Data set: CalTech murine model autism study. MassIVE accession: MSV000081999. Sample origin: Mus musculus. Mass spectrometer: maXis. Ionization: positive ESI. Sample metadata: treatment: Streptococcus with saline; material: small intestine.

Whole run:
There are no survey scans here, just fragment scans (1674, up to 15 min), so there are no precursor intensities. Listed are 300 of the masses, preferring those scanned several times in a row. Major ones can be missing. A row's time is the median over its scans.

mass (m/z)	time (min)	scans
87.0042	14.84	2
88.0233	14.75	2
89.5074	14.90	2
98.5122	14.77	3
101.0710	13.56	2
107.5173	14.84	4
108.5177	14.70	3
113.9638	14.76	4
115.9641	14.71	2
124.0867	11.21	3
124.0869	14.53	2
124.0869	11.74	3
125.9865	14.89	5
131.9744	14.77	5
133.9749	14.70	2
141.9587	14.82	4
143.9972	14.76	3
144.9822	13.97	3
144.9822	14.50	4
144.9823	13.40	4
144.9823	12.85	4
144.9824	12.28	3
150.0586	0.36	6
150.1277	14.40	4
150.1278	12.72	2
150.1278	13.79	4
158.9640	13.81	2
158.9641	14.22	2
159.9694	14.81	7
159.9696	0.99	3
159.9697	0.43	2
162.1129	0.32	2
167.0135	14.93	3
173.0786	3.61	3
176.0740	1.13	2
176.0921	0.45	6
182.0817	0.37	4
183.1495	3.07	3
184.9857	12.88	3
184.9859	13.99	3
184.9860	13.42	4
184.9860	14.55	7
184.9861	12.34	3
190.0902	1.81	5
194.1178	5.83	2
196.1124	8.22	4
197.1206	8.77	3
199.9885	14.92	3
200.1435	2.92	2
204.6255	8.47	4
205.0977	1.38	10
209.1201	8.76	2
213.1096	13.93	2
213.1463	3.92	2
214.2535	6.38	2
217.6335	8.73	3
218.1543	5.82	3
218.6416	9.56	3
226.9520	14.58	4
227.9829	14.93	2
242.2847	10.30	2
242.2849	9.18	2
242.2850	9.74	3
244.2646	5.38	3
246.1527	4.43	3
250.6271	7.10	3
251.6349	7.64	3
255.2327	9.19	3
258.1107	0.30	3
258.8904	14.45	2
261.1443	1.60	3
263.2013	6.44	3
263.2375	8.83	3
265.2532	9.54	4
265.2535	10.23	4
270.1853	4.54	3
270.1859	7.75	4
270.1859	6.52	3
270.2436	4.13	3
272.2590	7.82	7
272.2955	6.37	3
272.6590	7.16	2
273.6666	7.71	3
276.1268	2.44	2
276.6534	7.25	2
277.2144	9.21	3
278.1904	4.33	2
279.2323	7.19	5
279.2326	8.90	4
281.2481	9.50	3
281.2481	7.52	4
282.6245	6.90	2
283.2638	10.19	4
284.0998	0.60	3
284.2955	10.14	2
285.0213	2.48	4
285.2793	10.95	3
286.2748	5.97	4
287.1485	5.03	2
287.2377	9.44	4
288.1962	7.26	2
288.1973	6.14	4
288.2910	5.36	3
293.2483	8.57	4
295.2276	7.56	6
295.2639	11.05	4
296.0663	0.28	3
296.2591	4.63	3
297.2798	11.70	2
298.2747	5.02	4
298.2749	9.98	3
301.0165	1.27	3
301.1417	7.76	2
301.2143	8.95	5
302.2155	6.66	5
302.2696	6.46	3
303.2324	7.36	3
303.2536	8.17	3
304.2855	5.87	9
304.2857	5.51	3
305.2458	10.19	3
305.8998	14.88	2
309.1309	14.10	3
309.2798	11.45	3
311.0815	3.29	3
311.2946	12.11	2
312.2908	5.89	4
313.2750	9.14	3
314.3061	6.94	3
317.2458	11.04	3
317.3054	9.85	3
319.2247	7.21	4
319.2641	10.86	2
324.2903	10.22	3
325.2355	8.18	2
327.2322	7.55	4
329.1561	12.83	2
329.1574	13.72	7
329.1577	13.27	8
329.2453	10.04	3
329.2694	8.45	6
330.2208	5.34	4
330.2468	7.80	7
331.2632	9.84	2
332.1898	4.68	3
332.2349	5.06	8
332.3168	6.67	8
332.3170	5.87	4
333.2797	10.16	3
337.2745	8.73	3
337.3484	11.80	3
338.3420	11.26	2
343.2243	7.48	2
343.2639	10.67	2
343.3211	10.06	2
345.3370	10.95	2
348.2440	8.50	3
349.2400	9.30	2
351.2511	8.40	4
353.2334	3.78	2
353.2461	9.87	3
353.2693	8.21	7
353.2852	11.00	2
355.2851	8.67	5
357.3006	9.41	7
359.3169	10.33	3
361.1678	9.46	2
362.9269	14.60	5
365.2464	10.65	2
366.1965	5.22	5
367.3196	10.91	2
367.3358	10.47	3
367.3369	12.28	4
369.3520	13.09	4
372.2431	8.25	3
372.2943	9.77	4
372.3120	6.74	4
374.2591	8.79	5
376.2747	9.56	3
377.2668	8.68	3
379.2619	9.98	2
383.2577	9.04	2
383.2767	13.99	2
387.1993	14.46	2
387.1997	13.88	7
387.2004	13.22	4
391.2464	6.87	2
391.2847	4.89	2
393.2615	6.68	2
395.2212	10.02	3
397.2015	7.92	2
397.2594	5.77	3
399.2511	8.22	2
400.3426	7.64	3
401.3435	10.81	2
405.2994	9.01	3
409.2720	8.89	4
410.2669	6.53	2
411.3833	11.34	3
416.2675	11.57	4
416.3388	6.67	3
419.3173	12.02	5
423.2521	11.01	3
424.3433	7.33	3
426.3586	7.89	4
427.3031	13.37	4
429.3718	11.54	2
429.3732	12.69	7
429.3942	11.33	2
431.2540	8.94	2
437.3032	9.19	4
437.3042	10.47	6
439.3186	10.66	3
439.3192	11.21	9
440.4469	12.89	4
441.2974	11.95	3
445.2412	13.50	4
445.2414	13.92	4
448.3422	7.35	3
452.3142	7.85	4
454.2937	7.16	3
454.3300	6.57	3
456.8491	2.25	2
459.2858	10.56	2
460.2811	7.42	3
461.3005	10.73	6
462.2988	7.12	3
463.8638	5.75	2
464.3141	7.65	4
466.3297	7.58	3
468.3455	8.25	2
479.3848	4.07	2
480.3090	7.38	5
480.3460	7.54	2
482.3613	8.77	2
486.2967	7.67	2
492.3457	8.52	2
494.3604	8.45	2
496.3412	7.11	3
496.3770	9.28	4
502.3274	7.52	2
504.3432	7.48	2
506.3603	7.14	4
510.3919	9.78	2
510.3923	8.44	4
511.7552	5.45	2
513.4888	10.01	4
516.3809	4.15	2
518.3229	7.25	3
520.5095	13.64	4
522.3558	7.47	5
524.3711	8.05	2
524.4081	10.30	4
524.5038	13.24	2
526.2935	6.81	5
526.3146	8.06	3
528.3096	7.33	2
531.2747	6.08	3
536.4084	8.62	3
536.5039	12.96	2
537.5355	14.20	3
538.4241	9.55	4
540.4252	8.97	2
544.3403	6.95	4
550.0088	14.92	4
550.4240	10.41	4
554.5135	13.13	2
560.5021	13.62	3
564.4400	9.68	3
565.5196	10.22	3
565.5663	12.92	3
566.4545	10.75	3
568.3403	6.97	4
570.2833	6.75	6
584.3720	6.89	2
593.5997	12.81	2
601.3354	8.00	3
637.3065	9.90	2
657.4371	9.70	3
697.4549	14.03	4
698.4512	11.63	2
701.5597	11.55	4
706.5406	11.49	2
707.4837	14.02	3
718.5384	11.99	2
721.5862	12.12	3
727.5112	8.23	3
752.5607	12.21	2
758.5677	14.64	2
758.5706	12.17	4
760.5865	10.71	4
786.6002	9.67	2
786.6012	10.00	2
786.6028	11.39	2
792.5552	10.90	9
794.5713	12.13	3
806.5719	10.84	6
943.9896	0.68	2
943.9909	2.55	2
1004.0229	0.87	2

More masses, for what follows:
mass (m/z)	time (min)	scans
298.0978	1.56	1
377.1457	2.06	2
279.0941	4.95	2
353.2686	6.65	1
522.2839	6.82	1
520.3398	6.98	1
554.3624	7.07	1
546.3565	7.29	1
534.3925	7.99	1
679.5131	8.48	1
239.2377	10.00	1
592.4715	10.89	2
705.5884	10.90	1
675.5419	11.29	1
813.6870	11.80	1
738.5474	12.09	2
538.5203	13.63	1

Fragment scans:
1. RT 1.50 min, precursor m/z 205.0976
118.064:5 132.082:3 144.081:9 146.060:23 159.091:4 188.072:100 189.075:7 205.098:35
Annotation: [M+H]+ of Tryptophan (C11H12N2O2); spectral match. c1(CC(N)C(=O)O)c[nH]c2ccccc12 The isomer O=C(O)CNCc1c[nH]c2ccccc12 fits about as well.
Annotated peaks: 205.098 = C11H13N2O2+ (precursor) | 188.072 = C11H10NO2+ (loss of NH3) | 159.091 = C10H11N2+ (loss of CH2O2) | 146.060 = C9H8NO+ (loss of C2H5NO) | 144.081 = C10H10N+ (loss of CH3NO2) | 118.064 = C8H8N+ (loss of C3H5NO2)

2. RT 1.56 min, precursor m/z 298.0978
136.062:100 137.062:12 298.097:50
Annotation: Tentatively 5'-methylthioadenosine, CSCC1OC(n2cnc3c(N)ncnc32)C(O)C1O (C11H15N5O3S, [M+H]+). Class: 5'-deoxyribonucleosides.
Candidates for C11H15N5O3S [M+H]+, with the chance of each: 5'-methylthioadenosine, CSCC1OC(n2cnc3c(N)ncnc32)C(O)C1O (53%) | other (47%)
Annotated peaks: 298.097 = C11H16N5O3S+ (precursor) | 136.062 = C5H6N5+ (loss of C6H10O3S)

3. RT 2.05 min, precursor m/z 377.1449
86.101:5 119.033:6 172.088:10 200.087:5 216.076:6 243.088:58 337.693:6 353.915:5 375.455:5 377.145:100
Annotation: Tentatively Riboflavin, Cc1cc2nc3c(=O)[nH]c(=O)nc-3n(CC(O)C(O)C(O)CO)c2cc1C (C17H20N4O6, [M+H]+). Class: Pteridines and derivatives.
Candidates for C17H20N4O6 [M+H]+, with the chance of each: Riboflavin, Cc1cc2nc3c(=O)[nH]c(=O)nc-3n(CC(O)C(O)C(O)CO)c2cc1C (56%) | other (44%)
Annotated peaks: 377.145 = C17H21N4O6+ (precursor) | 243.088 = C12H11N4O2+ (loss of C5H10O4) | 200.087 = C4H14N3O6+ (loss of C13H7N) | 172.088 = C12H12O+•

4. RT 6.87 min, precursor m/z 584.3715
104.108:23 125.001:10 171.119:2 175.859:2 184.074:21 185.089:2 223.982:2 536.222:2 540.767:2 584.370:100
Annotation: Fragments are those of a lysophosphatidylcholine. Mass fits LPC 23:5, C31H54NO7P, as [M+H]+.
Annotated peaks: 584.370 = C31H55NO7P+ (precursor) | 184.074 = C5H15NO4P+ | 125.001 = C2H6O4P+ | 104.108 = C5H14NO+

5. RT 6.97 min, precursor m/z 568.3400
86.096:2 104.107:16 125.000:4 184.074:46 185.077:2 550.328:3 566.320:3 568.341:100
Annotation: Lipid: LPC 22:6 (C30H50NO7P, [M+H]+).
Annotated peaks: 568.341 = C30H51NO7P+ (precursor) | 550.328 = C30H49NO6P+ (loss of H2O) | 184.074 = C5H15NO4P+ | 125.000 = C2H6O4P+ | 104.107 = C5H14NO+

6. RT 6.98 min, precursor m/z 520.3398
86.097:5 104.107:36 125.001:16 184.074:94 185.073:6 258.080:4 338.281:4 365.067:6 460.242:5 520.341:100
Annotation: LPC 18:2, C26H50NO7P, [M+H]+; lysophosphatidylcholine by its class-specific fragments.
Annotated peaks: 520.341 = C26H51NO7P+ (precursor) | 338.281 = C17H41NO3P+ (loss of C9H10O4) | 184.074 = C5H15NO4P+ | 104.107 = C5H14NO+ | 86.097 = C5H12N+

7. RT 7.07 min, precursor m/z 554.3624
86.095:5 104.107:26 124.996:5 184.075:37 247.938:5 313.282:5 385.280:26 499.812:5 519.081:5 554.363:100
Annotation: Tentatively the lipid LPC 22:4 (C30H54NO7P, [M+H-H2O]+).

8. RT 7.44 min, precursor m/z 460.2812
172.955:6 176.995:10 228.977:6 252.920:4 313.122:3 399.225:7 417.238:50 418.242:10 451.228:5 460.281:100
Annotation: Probably LPE O-16:1, C21H44NO6P, as [M+Na]+.
Annotated peaks: 460.281 = C21H44NNaO6P+ (precursor) | 417.238 = C19H39NaO6P+ (loss of C2H5N) | 399.225 = C19H37NaO5P+ (loss of C2H7NO)

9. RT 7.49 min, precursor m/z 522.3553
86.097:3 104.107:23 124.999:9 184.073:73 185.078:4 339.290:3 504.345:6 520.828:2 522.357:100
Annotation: Fragments are those of a lysophosphatidylcholine. Mass fits LPC 18:1, C26H52NO7P, as [M+H]+.
Annotated peaks: 522.357 = C26H53NO7P+ (precursor) | 504.345 = C26H51NO6P+ (loss of H2O) | 184.073 = C5H15NO4P+ | 124.999 = C2H6O4P+ | 104.107 = C5H14NO+ | 86.097 = C5H12N+

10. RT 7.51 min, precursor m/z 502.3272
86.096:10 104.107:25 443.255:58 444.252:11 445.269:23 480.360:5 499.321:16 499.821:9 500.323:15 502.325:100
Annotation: Probably LPC O-16:1, C24H50NO6P, as [M+Na]+.
Annotated peaks: 502.325 = C24H50NNaO6P+ (precursor) | 445.269 = C21H43NaO6P+ (loss of C3H7N) | 443.255 = C21H41NaO6P+ (loss of C3H9N) | 104.107 = C5H14NO+ | 86.096 = C5H12N+

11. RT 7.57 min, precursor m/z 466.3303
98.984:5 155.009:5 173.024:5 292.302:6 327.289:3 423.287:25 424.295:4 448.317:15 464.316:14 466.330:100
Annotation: Probably LPE O-18:1, C23H48NO6P, as [M+H]+.
Annotated peaks: 466.330 = C23H49NO6P+ (precursor) | 448.317 = C23H47NO5P+ (loss of H2O) | 423.287 = C21H44O6P+ (loss of C2H5N) | 327.289 = C20H39O3+ (loss of C3H10NO3P) | 98.984 = H4O4P+

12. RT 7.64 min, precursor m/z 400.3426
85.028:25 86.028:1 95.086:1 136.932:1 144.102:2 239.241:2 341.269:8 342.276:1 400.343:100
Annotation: acylcarnitine; CAR 16:0; C23H45NO4; [M+H]+.
Annotated peaks: 400.343 = C23H46NO4+ (precursor) | 341.269 = C20H37O4+ (loss of C3H9N) | 144.102 = C7H14NO2+ | 85.028 = C4H5O2+

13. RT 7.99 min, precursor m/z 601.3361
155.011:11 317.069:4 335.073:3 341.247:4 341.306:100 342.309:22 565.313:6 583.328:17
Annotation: [M+H]+ of LPI 18:0, C27H53O12P.
Annotated peaks: 565.313 = C27H50O10P+ (loss of 2 H2O) | 341.306 = C21H41O3+ | 155.011 = C3H8O5P+

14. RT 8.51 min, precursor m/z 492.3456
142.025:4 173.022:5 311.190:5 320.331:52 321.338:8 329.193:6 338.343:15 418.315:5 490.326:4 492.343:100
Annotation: Tentatively the lipid LPE O-20:2 (C25H50NO6P, [M+H]+).
Annotated peaks: 492.343 = C25H51NO6P+ (precursor) | 338.343 = C22H44NO+ (loss of C3H7O5P) | 320.331 = C22H42N+ (loss of C3H9O6P)

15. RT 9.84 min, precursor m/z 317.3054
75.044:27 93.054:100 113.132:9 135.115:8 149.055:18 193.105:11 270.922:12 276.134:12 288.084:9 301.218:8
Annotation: Tentatively the lipid MG O-16:0 (C19H40O3, [M+H]+).
Annotated peaks: 113.132 = C8H17+ | 93.054 = C3H9O3+ | 75.044 = C3H7O2+

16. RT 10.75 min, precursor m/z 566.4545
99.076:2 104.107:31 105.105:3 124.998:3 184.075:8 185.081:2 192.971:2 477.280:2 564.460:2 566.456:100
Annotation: Probably LPC O-22:0, C30H64NO6P, as [M+H]+.
Annotated peaks: 566.456 = C30H65NO6P+ (precursor) | 104.107 = C5H14NO+

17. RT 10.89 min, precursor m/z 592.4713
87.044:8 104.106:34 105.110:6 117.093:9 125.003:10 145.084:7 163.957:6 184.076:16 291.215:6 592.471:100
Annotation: Tentatively the lipid LPC O-24:1 (C32H66NO6P, [M+H]+).

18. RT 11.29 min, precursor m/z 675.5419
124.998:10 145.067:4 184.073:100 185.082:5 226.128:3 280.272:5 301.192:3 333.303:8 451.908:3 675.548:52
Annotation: [M+H]+ of SM 32:1;O2, C37H75N2O6P (rule-based lipid annotation). Only the total of carbons and double bonds is known.
Annotated peaks: 675.548 = C37H76N2O6P+ (precursor) | 184.073 = C5H15NO4P+ | 124.998 = C4HN2O3+

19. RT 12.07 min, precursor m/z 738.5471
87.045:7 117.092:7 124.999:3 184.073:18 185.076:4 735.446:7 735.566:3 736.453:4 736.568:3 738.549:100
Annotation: Lipid: PC O-34:5 (C42H76NO7P, [M+H]+).
Annotated peaks: 738.549 = C42H77NO7P+ (precursor) | 184.073 = C5H15NO4P+ | 124.999 = C2H6O4P+ | 87.045 = C4H7O2+

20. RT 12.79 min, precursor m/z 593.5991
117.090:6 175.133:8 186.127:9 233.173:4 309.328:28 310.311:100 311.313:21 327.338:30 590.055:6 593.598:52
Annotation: Tentatively CCCCCCCCCCCCCCCCCC(=O)NCCNC(=O)CCCCCCCCCCCCCCCCC or a related isomer (C38H76N2O2, [M+H]+). This scan alone may not settle the call.
Annotated peaks: 593.598 = C38H77N2O2+ (precursor) | 327.338 = C20H43N2O+ | 310.311 = C20H40NO+ | 117.090 = C6H13O2+

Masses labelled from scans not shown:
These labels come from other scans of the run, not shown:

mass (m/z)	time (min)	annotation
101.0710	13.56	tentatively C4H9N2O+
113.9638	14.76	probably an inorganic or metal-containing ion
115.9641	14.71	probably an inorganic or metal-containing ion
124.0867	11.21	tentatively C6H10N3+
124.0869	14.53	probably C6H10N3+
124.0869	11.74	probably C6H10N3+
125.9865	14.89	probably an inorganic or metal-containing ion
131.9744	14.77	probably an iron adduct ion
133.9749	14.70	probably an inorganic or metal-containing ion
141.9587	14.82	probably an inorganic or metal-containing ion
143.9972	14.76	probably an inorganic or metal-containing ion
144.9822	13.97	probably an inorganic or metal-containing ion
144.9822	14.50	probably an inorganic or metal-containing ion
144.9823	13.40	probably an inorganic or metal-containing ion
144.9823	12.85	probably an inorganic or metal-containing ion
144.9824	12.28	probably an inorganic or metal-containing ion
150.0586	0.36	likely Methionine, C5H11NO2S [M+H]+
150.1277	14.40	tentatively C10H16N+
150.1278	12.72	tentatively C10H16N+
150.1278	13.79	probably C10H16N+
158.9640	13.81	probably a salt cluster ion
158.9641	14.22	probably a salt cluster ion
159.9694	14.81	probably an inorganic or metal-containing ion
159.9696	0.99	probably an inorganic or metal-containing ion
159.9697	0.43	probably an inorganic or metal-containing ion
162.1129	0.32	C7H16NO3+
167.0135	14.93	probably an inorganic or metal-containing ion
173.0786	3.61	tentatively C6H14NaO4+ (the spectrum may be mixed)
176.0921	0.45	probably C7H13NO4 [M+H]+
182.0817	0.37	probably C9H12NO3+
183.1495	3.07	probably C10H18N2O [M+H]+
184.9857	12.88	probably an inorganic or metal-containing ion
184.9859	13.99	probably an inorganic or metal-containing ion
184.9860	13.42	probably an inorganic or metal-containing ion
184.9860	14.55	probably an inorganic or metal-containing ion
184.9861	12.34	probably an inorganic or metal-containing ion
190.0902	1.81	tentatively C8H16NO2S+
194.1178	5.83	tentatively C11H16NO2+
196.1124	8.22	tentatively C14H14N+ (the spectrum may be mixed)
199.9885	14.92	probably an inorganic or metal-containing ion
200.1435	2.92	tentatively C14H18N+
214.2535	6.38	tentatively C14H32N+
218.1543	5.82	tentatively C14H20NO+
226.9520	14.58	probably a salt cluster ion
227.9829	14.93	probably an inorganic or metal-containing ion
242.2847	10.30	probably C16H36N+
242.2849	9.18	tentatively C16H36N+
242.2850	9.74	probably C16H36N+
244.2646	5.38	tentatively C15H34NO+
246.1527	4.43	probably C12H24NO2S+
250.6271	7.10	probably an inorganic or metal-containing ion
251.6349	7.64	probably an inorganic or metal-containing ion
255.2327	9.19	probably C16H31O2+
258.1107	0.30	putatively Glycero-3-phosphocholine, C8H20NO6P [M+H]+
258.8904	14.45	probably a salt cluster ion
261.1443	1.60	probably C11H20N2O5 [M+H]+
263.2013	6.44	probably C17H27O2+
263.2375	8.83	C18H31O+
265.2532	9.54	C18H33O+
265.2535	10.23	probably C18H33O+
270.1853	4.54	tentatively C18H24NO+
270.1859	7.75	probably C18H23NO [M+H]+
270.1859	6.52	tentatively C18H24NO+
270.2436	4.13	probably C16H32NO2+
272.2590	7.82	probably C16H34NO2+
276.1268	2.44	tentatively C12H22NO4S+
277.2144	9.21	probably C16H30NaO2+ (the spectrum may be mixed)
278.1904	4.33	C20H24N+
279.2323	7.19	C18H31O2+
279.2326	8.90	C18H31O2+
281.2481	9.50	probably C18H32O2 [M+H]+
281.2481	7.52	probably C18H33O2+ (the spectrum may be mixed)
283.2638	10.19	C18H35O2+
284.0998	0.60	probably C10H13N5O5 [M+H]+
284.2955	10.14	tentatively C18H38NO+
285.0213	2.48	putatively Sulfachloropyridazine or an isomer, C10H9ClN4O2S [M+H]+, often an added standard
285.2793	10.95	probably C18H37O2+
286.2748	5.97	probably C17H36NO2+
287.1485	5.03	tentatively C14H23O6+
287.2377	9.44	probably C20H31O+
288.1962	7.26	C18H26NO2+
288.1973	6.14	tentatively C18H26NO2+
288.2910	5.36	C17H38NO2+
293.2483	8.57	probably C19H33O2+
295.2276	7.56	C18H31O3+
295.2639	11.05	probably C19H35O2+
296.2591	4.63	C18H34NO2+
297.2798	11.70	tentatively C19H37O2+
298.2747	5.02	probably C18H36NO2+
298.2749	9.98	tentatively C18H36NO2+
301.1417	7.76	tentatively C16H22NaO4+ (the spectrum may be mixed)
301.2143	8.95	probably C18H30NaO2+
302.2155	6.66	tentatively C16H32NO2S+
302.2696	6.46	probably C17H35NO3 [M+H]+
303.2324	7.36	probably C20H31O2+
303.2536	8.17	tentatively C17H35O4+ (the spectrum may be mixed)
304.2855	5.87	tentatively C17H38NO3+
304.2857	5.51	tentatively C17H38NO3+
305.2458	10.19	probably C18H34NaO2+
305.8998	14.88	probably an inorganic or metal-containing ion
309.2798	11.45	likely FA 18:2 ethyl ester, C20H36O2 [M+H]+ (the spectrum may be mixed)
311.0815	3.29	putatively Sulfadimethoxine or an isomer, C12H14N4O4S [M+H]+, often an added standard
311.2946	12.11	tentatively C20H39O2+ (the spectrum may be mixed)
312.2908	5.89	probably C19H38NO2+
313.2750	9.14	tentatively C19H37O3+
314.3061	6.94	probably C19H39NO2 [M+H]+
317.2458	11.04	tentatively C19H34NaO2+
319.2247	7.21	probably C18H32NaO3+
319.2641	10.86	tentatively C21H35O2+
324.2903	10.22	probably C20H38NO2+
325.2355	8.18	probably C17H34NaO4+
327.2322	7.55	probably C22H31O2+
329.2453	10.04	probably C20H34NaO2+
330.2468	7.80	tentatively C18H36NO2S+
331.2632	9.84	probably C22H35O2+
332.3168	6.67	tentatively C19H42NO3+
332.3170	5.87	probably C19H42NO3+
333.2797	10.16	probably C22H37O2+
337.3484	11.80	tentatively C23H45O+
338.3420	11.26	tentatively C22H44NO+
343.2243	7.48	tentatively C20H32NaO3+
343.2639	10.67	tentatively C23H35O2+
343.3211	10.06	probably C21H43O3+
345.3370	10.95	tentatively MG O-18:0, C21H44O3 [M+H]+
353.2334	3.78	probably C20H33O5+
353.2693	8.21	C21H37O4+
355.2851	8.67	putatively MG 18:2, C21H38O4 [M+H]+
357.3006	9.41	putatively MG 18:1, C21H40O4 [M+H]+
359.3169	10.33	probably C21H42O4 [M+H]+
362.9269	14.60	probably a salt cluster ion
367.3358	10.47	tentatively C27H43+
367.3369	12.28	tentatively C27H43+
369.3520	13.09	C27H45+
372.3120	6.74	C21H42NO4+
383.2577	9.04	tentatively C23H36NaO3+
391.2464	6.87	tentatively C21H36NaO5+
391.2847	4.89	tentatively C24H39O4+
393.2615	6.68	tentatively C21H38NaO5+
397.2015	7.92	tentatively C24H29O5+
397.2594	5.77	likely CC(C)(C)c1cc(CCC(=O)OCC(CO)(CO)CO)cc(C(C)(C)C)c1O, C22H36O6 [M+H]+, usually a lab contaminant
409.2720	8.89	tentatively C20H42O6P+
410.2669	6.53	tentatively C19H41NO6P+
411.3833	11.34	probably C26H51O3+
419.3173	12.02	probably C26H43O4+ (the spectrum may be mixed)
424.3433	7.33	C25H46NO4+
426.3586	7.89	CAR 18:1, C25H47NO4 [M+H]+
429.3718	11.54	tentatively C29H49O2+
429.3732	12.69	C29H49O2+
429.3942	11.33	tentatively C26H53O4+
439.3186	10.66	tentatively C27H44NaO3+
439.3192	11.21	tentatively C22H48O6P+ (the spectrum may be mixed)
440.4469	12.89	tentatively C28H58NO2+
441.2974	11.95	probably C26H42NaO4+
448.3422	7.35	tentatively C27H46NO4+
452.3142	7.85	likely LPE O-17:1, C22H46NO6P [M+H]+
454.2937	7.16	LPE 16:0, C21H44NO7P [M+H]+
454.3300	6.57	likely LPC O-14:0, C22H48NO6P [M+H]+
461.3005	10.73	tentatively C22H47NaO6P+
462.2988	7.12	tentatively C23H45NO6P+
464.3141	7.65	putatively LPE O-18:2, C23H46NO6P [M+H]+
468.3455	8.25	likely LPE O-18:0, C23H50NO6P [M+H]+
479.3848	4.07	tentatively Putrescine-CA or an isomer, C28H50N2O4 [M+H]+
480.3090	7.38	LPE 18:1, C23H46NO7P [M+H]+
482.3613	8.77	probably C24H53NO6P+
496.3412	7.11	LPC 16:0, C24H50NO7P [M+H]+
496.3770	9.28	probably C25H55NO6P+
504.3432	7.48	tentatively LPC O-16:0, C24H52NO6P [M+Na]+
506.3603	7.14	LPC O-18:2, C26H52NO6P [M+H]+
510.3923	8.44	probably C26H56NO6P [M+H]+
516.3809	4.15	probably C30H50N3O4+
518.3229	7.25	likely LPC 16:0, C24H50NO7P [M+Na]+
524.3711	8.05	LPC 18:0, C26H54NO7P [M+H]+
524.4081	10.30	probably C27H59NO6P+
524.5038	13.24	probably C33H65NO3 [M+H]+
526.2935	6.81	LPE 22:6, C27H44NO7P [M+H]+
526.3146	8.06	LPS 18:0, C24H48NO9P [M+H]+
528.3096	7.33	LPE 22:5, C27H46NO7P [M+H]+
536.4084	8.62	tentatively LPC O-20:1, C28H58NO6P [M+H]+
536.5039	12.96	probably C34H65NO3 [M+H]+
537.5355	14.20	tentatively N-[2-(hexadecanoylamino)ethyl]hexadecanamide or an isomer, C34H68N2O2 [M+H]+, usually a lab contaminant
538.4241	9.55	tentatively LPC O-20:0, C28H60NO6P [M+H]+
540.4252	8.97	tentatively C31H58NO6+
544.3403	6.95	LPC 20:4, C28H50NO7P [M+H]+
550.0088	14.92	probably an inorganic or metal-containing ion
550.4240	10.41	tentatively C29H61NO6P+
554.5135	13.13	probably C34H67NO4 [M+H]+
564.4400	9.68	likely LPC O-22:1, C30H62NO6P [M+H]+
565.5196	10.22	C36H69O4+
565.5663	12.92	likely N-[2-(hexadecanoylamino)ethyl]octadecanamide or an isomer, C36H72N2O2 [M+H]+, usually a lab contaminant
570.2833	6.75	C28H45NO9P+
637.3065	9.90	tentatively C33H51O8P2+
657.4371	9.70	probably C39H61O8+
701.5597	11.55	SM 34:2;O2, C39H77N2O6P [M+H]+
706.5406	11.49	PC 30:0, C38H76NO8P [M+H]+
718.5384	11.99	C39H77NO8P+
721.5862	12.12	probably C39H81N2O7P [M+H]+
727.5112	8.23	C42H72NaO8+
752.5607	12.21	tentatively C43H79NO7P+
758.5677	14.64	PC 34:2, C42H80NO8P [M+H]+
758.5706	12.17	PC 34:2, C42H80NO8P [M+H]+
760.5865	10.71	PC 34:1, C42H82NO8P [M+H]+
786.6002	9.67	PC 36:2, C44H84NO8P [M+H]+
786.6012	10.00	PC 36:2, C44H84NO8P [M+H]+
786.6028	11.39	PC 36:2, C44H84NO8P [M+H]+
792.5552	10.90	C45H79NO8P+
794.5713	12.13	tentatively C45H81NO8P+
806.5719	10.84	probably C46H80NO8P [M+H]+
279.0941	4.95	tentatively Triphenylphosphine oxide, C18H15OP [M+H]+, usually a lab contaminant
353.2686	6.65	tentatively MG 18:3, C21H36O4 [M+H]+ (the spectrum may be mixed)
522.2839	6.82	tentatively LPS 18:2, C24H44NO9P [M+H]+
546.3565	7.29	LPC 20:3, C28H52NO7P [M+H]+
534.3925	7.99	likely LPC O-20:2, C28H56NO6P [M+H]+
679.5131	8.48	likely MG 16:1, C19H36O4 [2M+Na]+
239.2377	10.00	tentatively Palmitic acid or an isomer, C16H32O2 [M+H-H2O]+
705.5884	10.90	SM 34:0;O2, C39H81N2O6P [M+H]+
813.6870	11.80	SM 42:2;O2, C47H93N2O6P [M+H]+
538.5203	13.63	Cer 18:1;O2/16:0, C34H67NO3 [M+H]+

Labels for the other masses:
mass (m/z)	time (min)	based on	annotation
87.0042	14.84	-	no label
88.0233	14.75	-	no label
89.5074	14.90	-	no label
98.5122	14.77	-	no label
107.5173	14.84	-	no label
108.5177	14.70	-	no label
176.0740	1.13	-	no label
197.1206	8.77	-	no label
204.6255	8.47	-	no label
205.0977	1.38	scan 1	putatively Tryptophan or an isomer, C11H12N2O2 [M+H]+
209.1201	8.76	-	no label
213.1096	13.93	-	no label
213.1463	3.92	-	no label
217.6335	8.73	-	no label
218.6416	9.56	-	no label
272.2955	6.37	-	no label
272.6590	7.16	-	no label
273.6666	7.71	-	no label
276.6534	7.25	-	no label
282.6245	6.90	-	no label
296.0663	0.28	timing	probably [M+K]+ of the molecule that gives 258.1107 (putatively Glycero-3-phosphocholine)
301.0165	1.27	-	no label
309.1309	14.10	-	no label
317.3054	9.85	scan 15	tentatively MG O-16:0, C19H40O3 [M+H]+
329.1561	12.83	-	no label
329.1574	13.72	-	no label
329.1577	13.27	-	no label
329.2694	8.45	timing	probably [M+H]+ of the molecule that gives 679.5131 (likely MG 16:1)
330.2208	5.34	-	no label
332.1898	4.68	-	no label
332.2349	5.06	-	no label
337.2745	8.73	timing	probably [M+H-H2O]+ of the molecule that gives 355.2851 (putatively MG 18:2)
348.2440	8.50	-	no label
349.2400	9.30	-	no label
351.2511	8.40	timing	probably [M+Na]+ of the molecule that gives 679.5131 (likely MG 16:1)
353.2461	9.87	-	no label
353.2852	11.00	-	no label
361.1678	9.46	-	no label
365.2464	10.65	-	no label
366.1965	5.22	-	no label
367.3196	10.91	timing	probably [M+Na]+ of the molecule that gives 345.3370 (tentatively MG O-18:0)
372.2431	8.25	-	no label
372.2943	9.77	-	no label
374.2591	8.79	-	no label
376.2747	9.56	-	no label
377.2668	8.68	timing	probably [M+Na]+ of the molecule that gives 355.2851 (putatively MG 18:2)
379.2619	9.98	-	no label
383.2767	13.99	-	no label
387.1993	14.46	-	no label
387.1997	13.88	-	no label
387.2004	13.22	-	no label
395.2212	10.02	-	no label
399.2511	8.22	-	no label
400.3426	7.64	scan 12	CAR 16:0, C23H45NO4 [M+H]+
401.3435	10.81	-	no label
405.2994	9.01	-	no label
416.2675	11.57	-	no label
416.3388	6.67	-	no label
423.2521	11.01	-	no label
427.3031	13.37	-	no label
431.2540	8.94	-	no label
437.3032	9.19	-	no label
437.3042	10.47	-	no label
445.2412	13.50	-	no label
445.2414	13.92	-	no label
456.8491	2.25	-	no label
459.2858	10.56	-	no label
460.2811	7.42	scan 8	likely LPE O-16:1, C21H44NO6P [M+Na]+
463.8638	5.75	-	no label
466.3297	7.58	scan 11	likely LPE O-18:1, C23H48NO6P [M+H]+
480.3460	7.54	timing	probably [M+H]+ of the molecule that gives 502.3274 (likely LPC O-16:1)
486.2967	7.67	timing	probably [M+Na]+ of the molecule that gives 464.3141 (putatively LPE O-18:2)
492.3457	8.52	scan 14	tentatively LPE O-20:2, C25H50NO6P [M+H]+
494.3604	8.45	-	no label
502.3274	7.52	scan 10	likely LPC O-16:1, C24H50NO6P [M+Na]+
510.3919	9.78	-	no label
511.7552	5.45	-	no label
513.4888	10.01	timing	probably [2M+H]+ of the molecule that gives 239.2377 (tentatively Palmitic acid or an isomer)
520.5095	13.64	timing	probably [M+H-H2O]+ of the molecule that gives 538.5203 (Cer 18:1;O2/16:0)
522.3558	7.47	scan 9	LPC 18:1, C26H52NO7P [M+H]+
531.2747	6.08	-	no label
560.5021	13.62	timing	probably [M+Na]+ of the molecule that gives 538.5203 (Cer 18:1;O2/16:0)
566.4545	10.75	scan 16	likely LPC O-22:0, C30H64NO6P [M+H]+
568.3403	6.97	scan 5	LPC 22:6, C30H50NO7P [M+H]+
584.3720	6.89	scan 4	LPC 23:5, C31H54NO7P [M+H]+
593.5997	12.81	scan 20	tentatively CCCCCCCCCCCCCCCCCC(=O)NCCNC(=O)CCCCCCCCCCCCCCCCC or an isomer, C38H76N2O2 [M+H]+, usually a lab contaminant
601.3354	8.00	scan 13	LPI 18:0, C27H53O12P [M+H]+
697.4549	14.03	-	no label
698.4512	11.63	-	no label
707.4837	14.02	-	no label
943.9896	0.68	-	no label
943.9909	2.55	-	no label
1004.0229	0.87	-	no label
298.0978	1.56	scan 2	tentatively 5'-methylthioadenosine, C11H15N5O3S [M+H]+
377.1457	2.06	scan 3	tentatively Riboflavin, C17H20N4O6 [M+H]+
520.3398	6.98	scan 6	LPC 18:2, C26H50NO7P [M+H]+
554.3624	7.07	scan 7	tentatively LPC 22:4, C30H54NO7P [M+H-H2O]+
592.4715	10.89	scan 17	tentatively LPC O-24:1, C32H66NO6P [M+H]+
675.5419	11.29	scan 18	SM 32:1;O2, C37H75N2O6P [M+H]+
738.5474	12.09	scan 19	PC O-34:5, C42H76NO7P [M+H]+

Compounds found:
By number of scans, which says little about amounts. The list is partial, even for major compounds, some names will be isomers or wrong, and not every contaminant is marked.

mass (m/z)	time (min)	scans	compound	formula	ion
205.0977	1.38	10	putatively Tryptophan or an isomer	C11H12N2O2	[M+H]+
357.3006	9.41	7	putatively MG 18:1	C21H40O4	[M+H]+
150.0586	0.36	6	likely Methionine	C5H11NO2S	[M+H]+
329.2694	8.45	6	likely MG 16:1	C19H36O4	probably [M+H]+
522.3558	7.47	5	LPC 18:1	C26H52NO7P	[M+H]+
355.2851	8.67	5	putatively MG 18:2	C21H38O4	[M+H]+
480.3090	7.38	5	LPE 18:1	C23H46NO7P	[M+H]+
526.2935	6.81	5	LPE 22:6	C27H44NO7P	[M+H]+
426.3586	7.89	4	CAR 18:1	C25H47NO4	[M+H]+
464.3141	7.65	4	putatively LPE O-18:2	C23H46NO6P	[M+H]+
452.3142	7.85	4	likely LPE O-17:1	C22H46NO6P	[M+H]+
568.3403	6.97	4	LPC 22:6	C30H50NO7P	[M+H]+
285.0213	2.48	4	putatively Sulfachloropyridazine or an isomer, often an added standard	C10H9ClN4O2S	[M+H]+
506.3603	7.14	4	LPC O-18:2	C26H52NO6P	[M+H]+
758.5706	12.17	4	PC 34:2	C42H80NO8P	[M+H]+
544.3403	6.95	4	LPC 20:4	C28H50NO7P	[M+H]+
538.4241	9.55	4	tentatively LPC O-20:0	C28H60NO6P	[M+H]+
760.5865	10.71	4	PC 34:1	C42H82NO8P	[M+H]+
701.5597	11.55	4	SM 34:2;O2	C39H77N2O6P	[M+H]+
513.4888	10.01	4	tentatively Palmitic acid or an isomer	C16H32O2	probably [2M+H]+
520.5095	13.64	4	Cer 18:1;O2/16:0	C34H67NO3	probably [M+H-H2O]+
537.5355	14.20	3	tentatively N-[2-(hexadecanoylamino)ethyl]hexadecanamide or an isomer, usually a lab contaminant	C34H68N2O2	[M+H]+
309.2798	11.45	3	likely FA 18:2 ethyl ester (the spectrum may be mixed)	C20H36O2	[M+H]+
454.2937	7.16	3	LPE 16:0	C21H44NO7P	[M+H]+
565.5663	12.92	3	likely N-[2-(hexadecanoylamino)ethyl]octadecanamide or an isomer, usually a lab contaminant	C36H72N2O2	[M+H]+
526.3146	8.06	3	LPS 18:0	C24H48NO9P	[M+H]+
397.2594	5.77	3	likely CC(C)(C)c1cc(CCC(=O)OCC(CO)(CO)CO)cc(C(C)(C)C)c1O, usually a lab contaminant	C22H36O6	[M+H]+
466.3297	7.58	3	likely LPE O-18:1	C23H48NO6P	[M+H]+
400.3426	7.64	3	CAR 16:0	C23H45NO4	[M+H]+
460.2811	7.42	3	likely LPE O-16:1	C21H44NO6P	[M+Na]+
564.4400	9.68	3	likely LPC O-22:1	C30H62NO6P	[M+H]+
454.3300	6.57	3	likely LPC O-14:0	C22H48NO6P	[M+H]+
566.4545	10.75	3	likely LPC O-22:0	C30H64NO6P	[M+H]+
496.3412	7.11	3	LPC 16:0	C24H50NO7P	[M+H]+
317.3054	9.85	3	tentatively MG O-16:0	C19H40O3	[M+H]+
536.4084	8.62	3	tentatively LPC O-20:1	C28H58NO6P	[M+H]+
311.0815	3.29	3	putatively Sulfadimethoxine or an isomer, often an added standard	C12H14N4O4S	[M+H]+
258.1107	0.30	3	putatively Glycero-3-phosphocholine	C8H20NO6P	[M+H]+
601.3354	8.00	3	LPI 18:0	C27H53O12P	[M+H]+
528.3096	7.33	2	LPE 22:5	C27H46NO7P	[M+H]+
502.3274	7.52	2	likely LPC O-16:1	C24H50NO6P	[M+Na]+
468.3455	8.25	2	likely LPE O-18:0	C23H50NO6P	[M+H]+
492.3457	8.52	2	tentatively LPE O-20:2	C25H50NO6P	[M+H]+
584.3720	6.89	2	LPC 23:5	C31H54NO7P	[M+H]+
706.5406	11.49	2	PC 30:0	C38H76NO8P	[M+H]+
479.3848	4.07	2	tentatively Putrescine-CA or an isomer	C28H50N2O4	[M+H]+
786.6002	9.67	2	PC 36:2	C44H84NO8P	[M+H]+
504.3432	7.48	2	tentatively LPC O-16:0	C24H52NO6P	[M+Na]+
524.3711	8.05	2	LPC 18:0	C26H54NO7P	[M+H]+
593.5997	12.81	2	tentatively CCCCCCCCCCCCCCCCCC(=O)NCCNC(=O)CCCCCCCCCCCCCCCCC or an isomer, usually a lab contaminant	C38H76N2O2	[M+H]+
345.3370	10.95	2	tentatively MG O-18:0	C21H44O3	[M+H]+
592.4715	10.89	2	tentatively LPC O-24:1	C32H66NO6P	[M+H]+
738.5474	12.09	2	PC O-34:5	C42H76NO7P	[M+H]+
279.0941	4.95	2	tentatively Triphenylphosphine oxide, usually a lab contaminant	C18H15OP	[M+H]+
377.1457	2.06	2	tentatively Riboflavin	C17H20N4O6	[M+H]+
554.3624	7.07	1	tentatively LPC 22:4	C30H54NO7P	[M+H-H2O]+
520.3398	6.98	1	LPC 18:2	C26H50NO7P	[M+H]+
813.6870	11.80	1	SM 42:2;O2	C47H93N2O6P	[M+H]+
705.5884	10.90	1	SM 34:0;O2	C39H81N2O6P	[M+H]+
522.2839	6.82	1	tentatively LPS 18:2	C24H44NO9P	[M+H]+
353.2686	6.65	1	tentatively MG 18:3 (the spectrum may be mixed)	C21H36O4	[M+H]+
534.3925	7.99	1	likely LPC O-20:2	C28H56NO6P	[M+H]+
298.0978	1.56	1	tentatively 5'-methylthioadenosine	C11H15N5O3S	[M+H]+
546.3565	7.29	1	LPC 20:3	C28H52NO7P	[M+H]+
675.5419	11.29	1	SM 32:1;O2	C37H75N2O6P	[M+H]+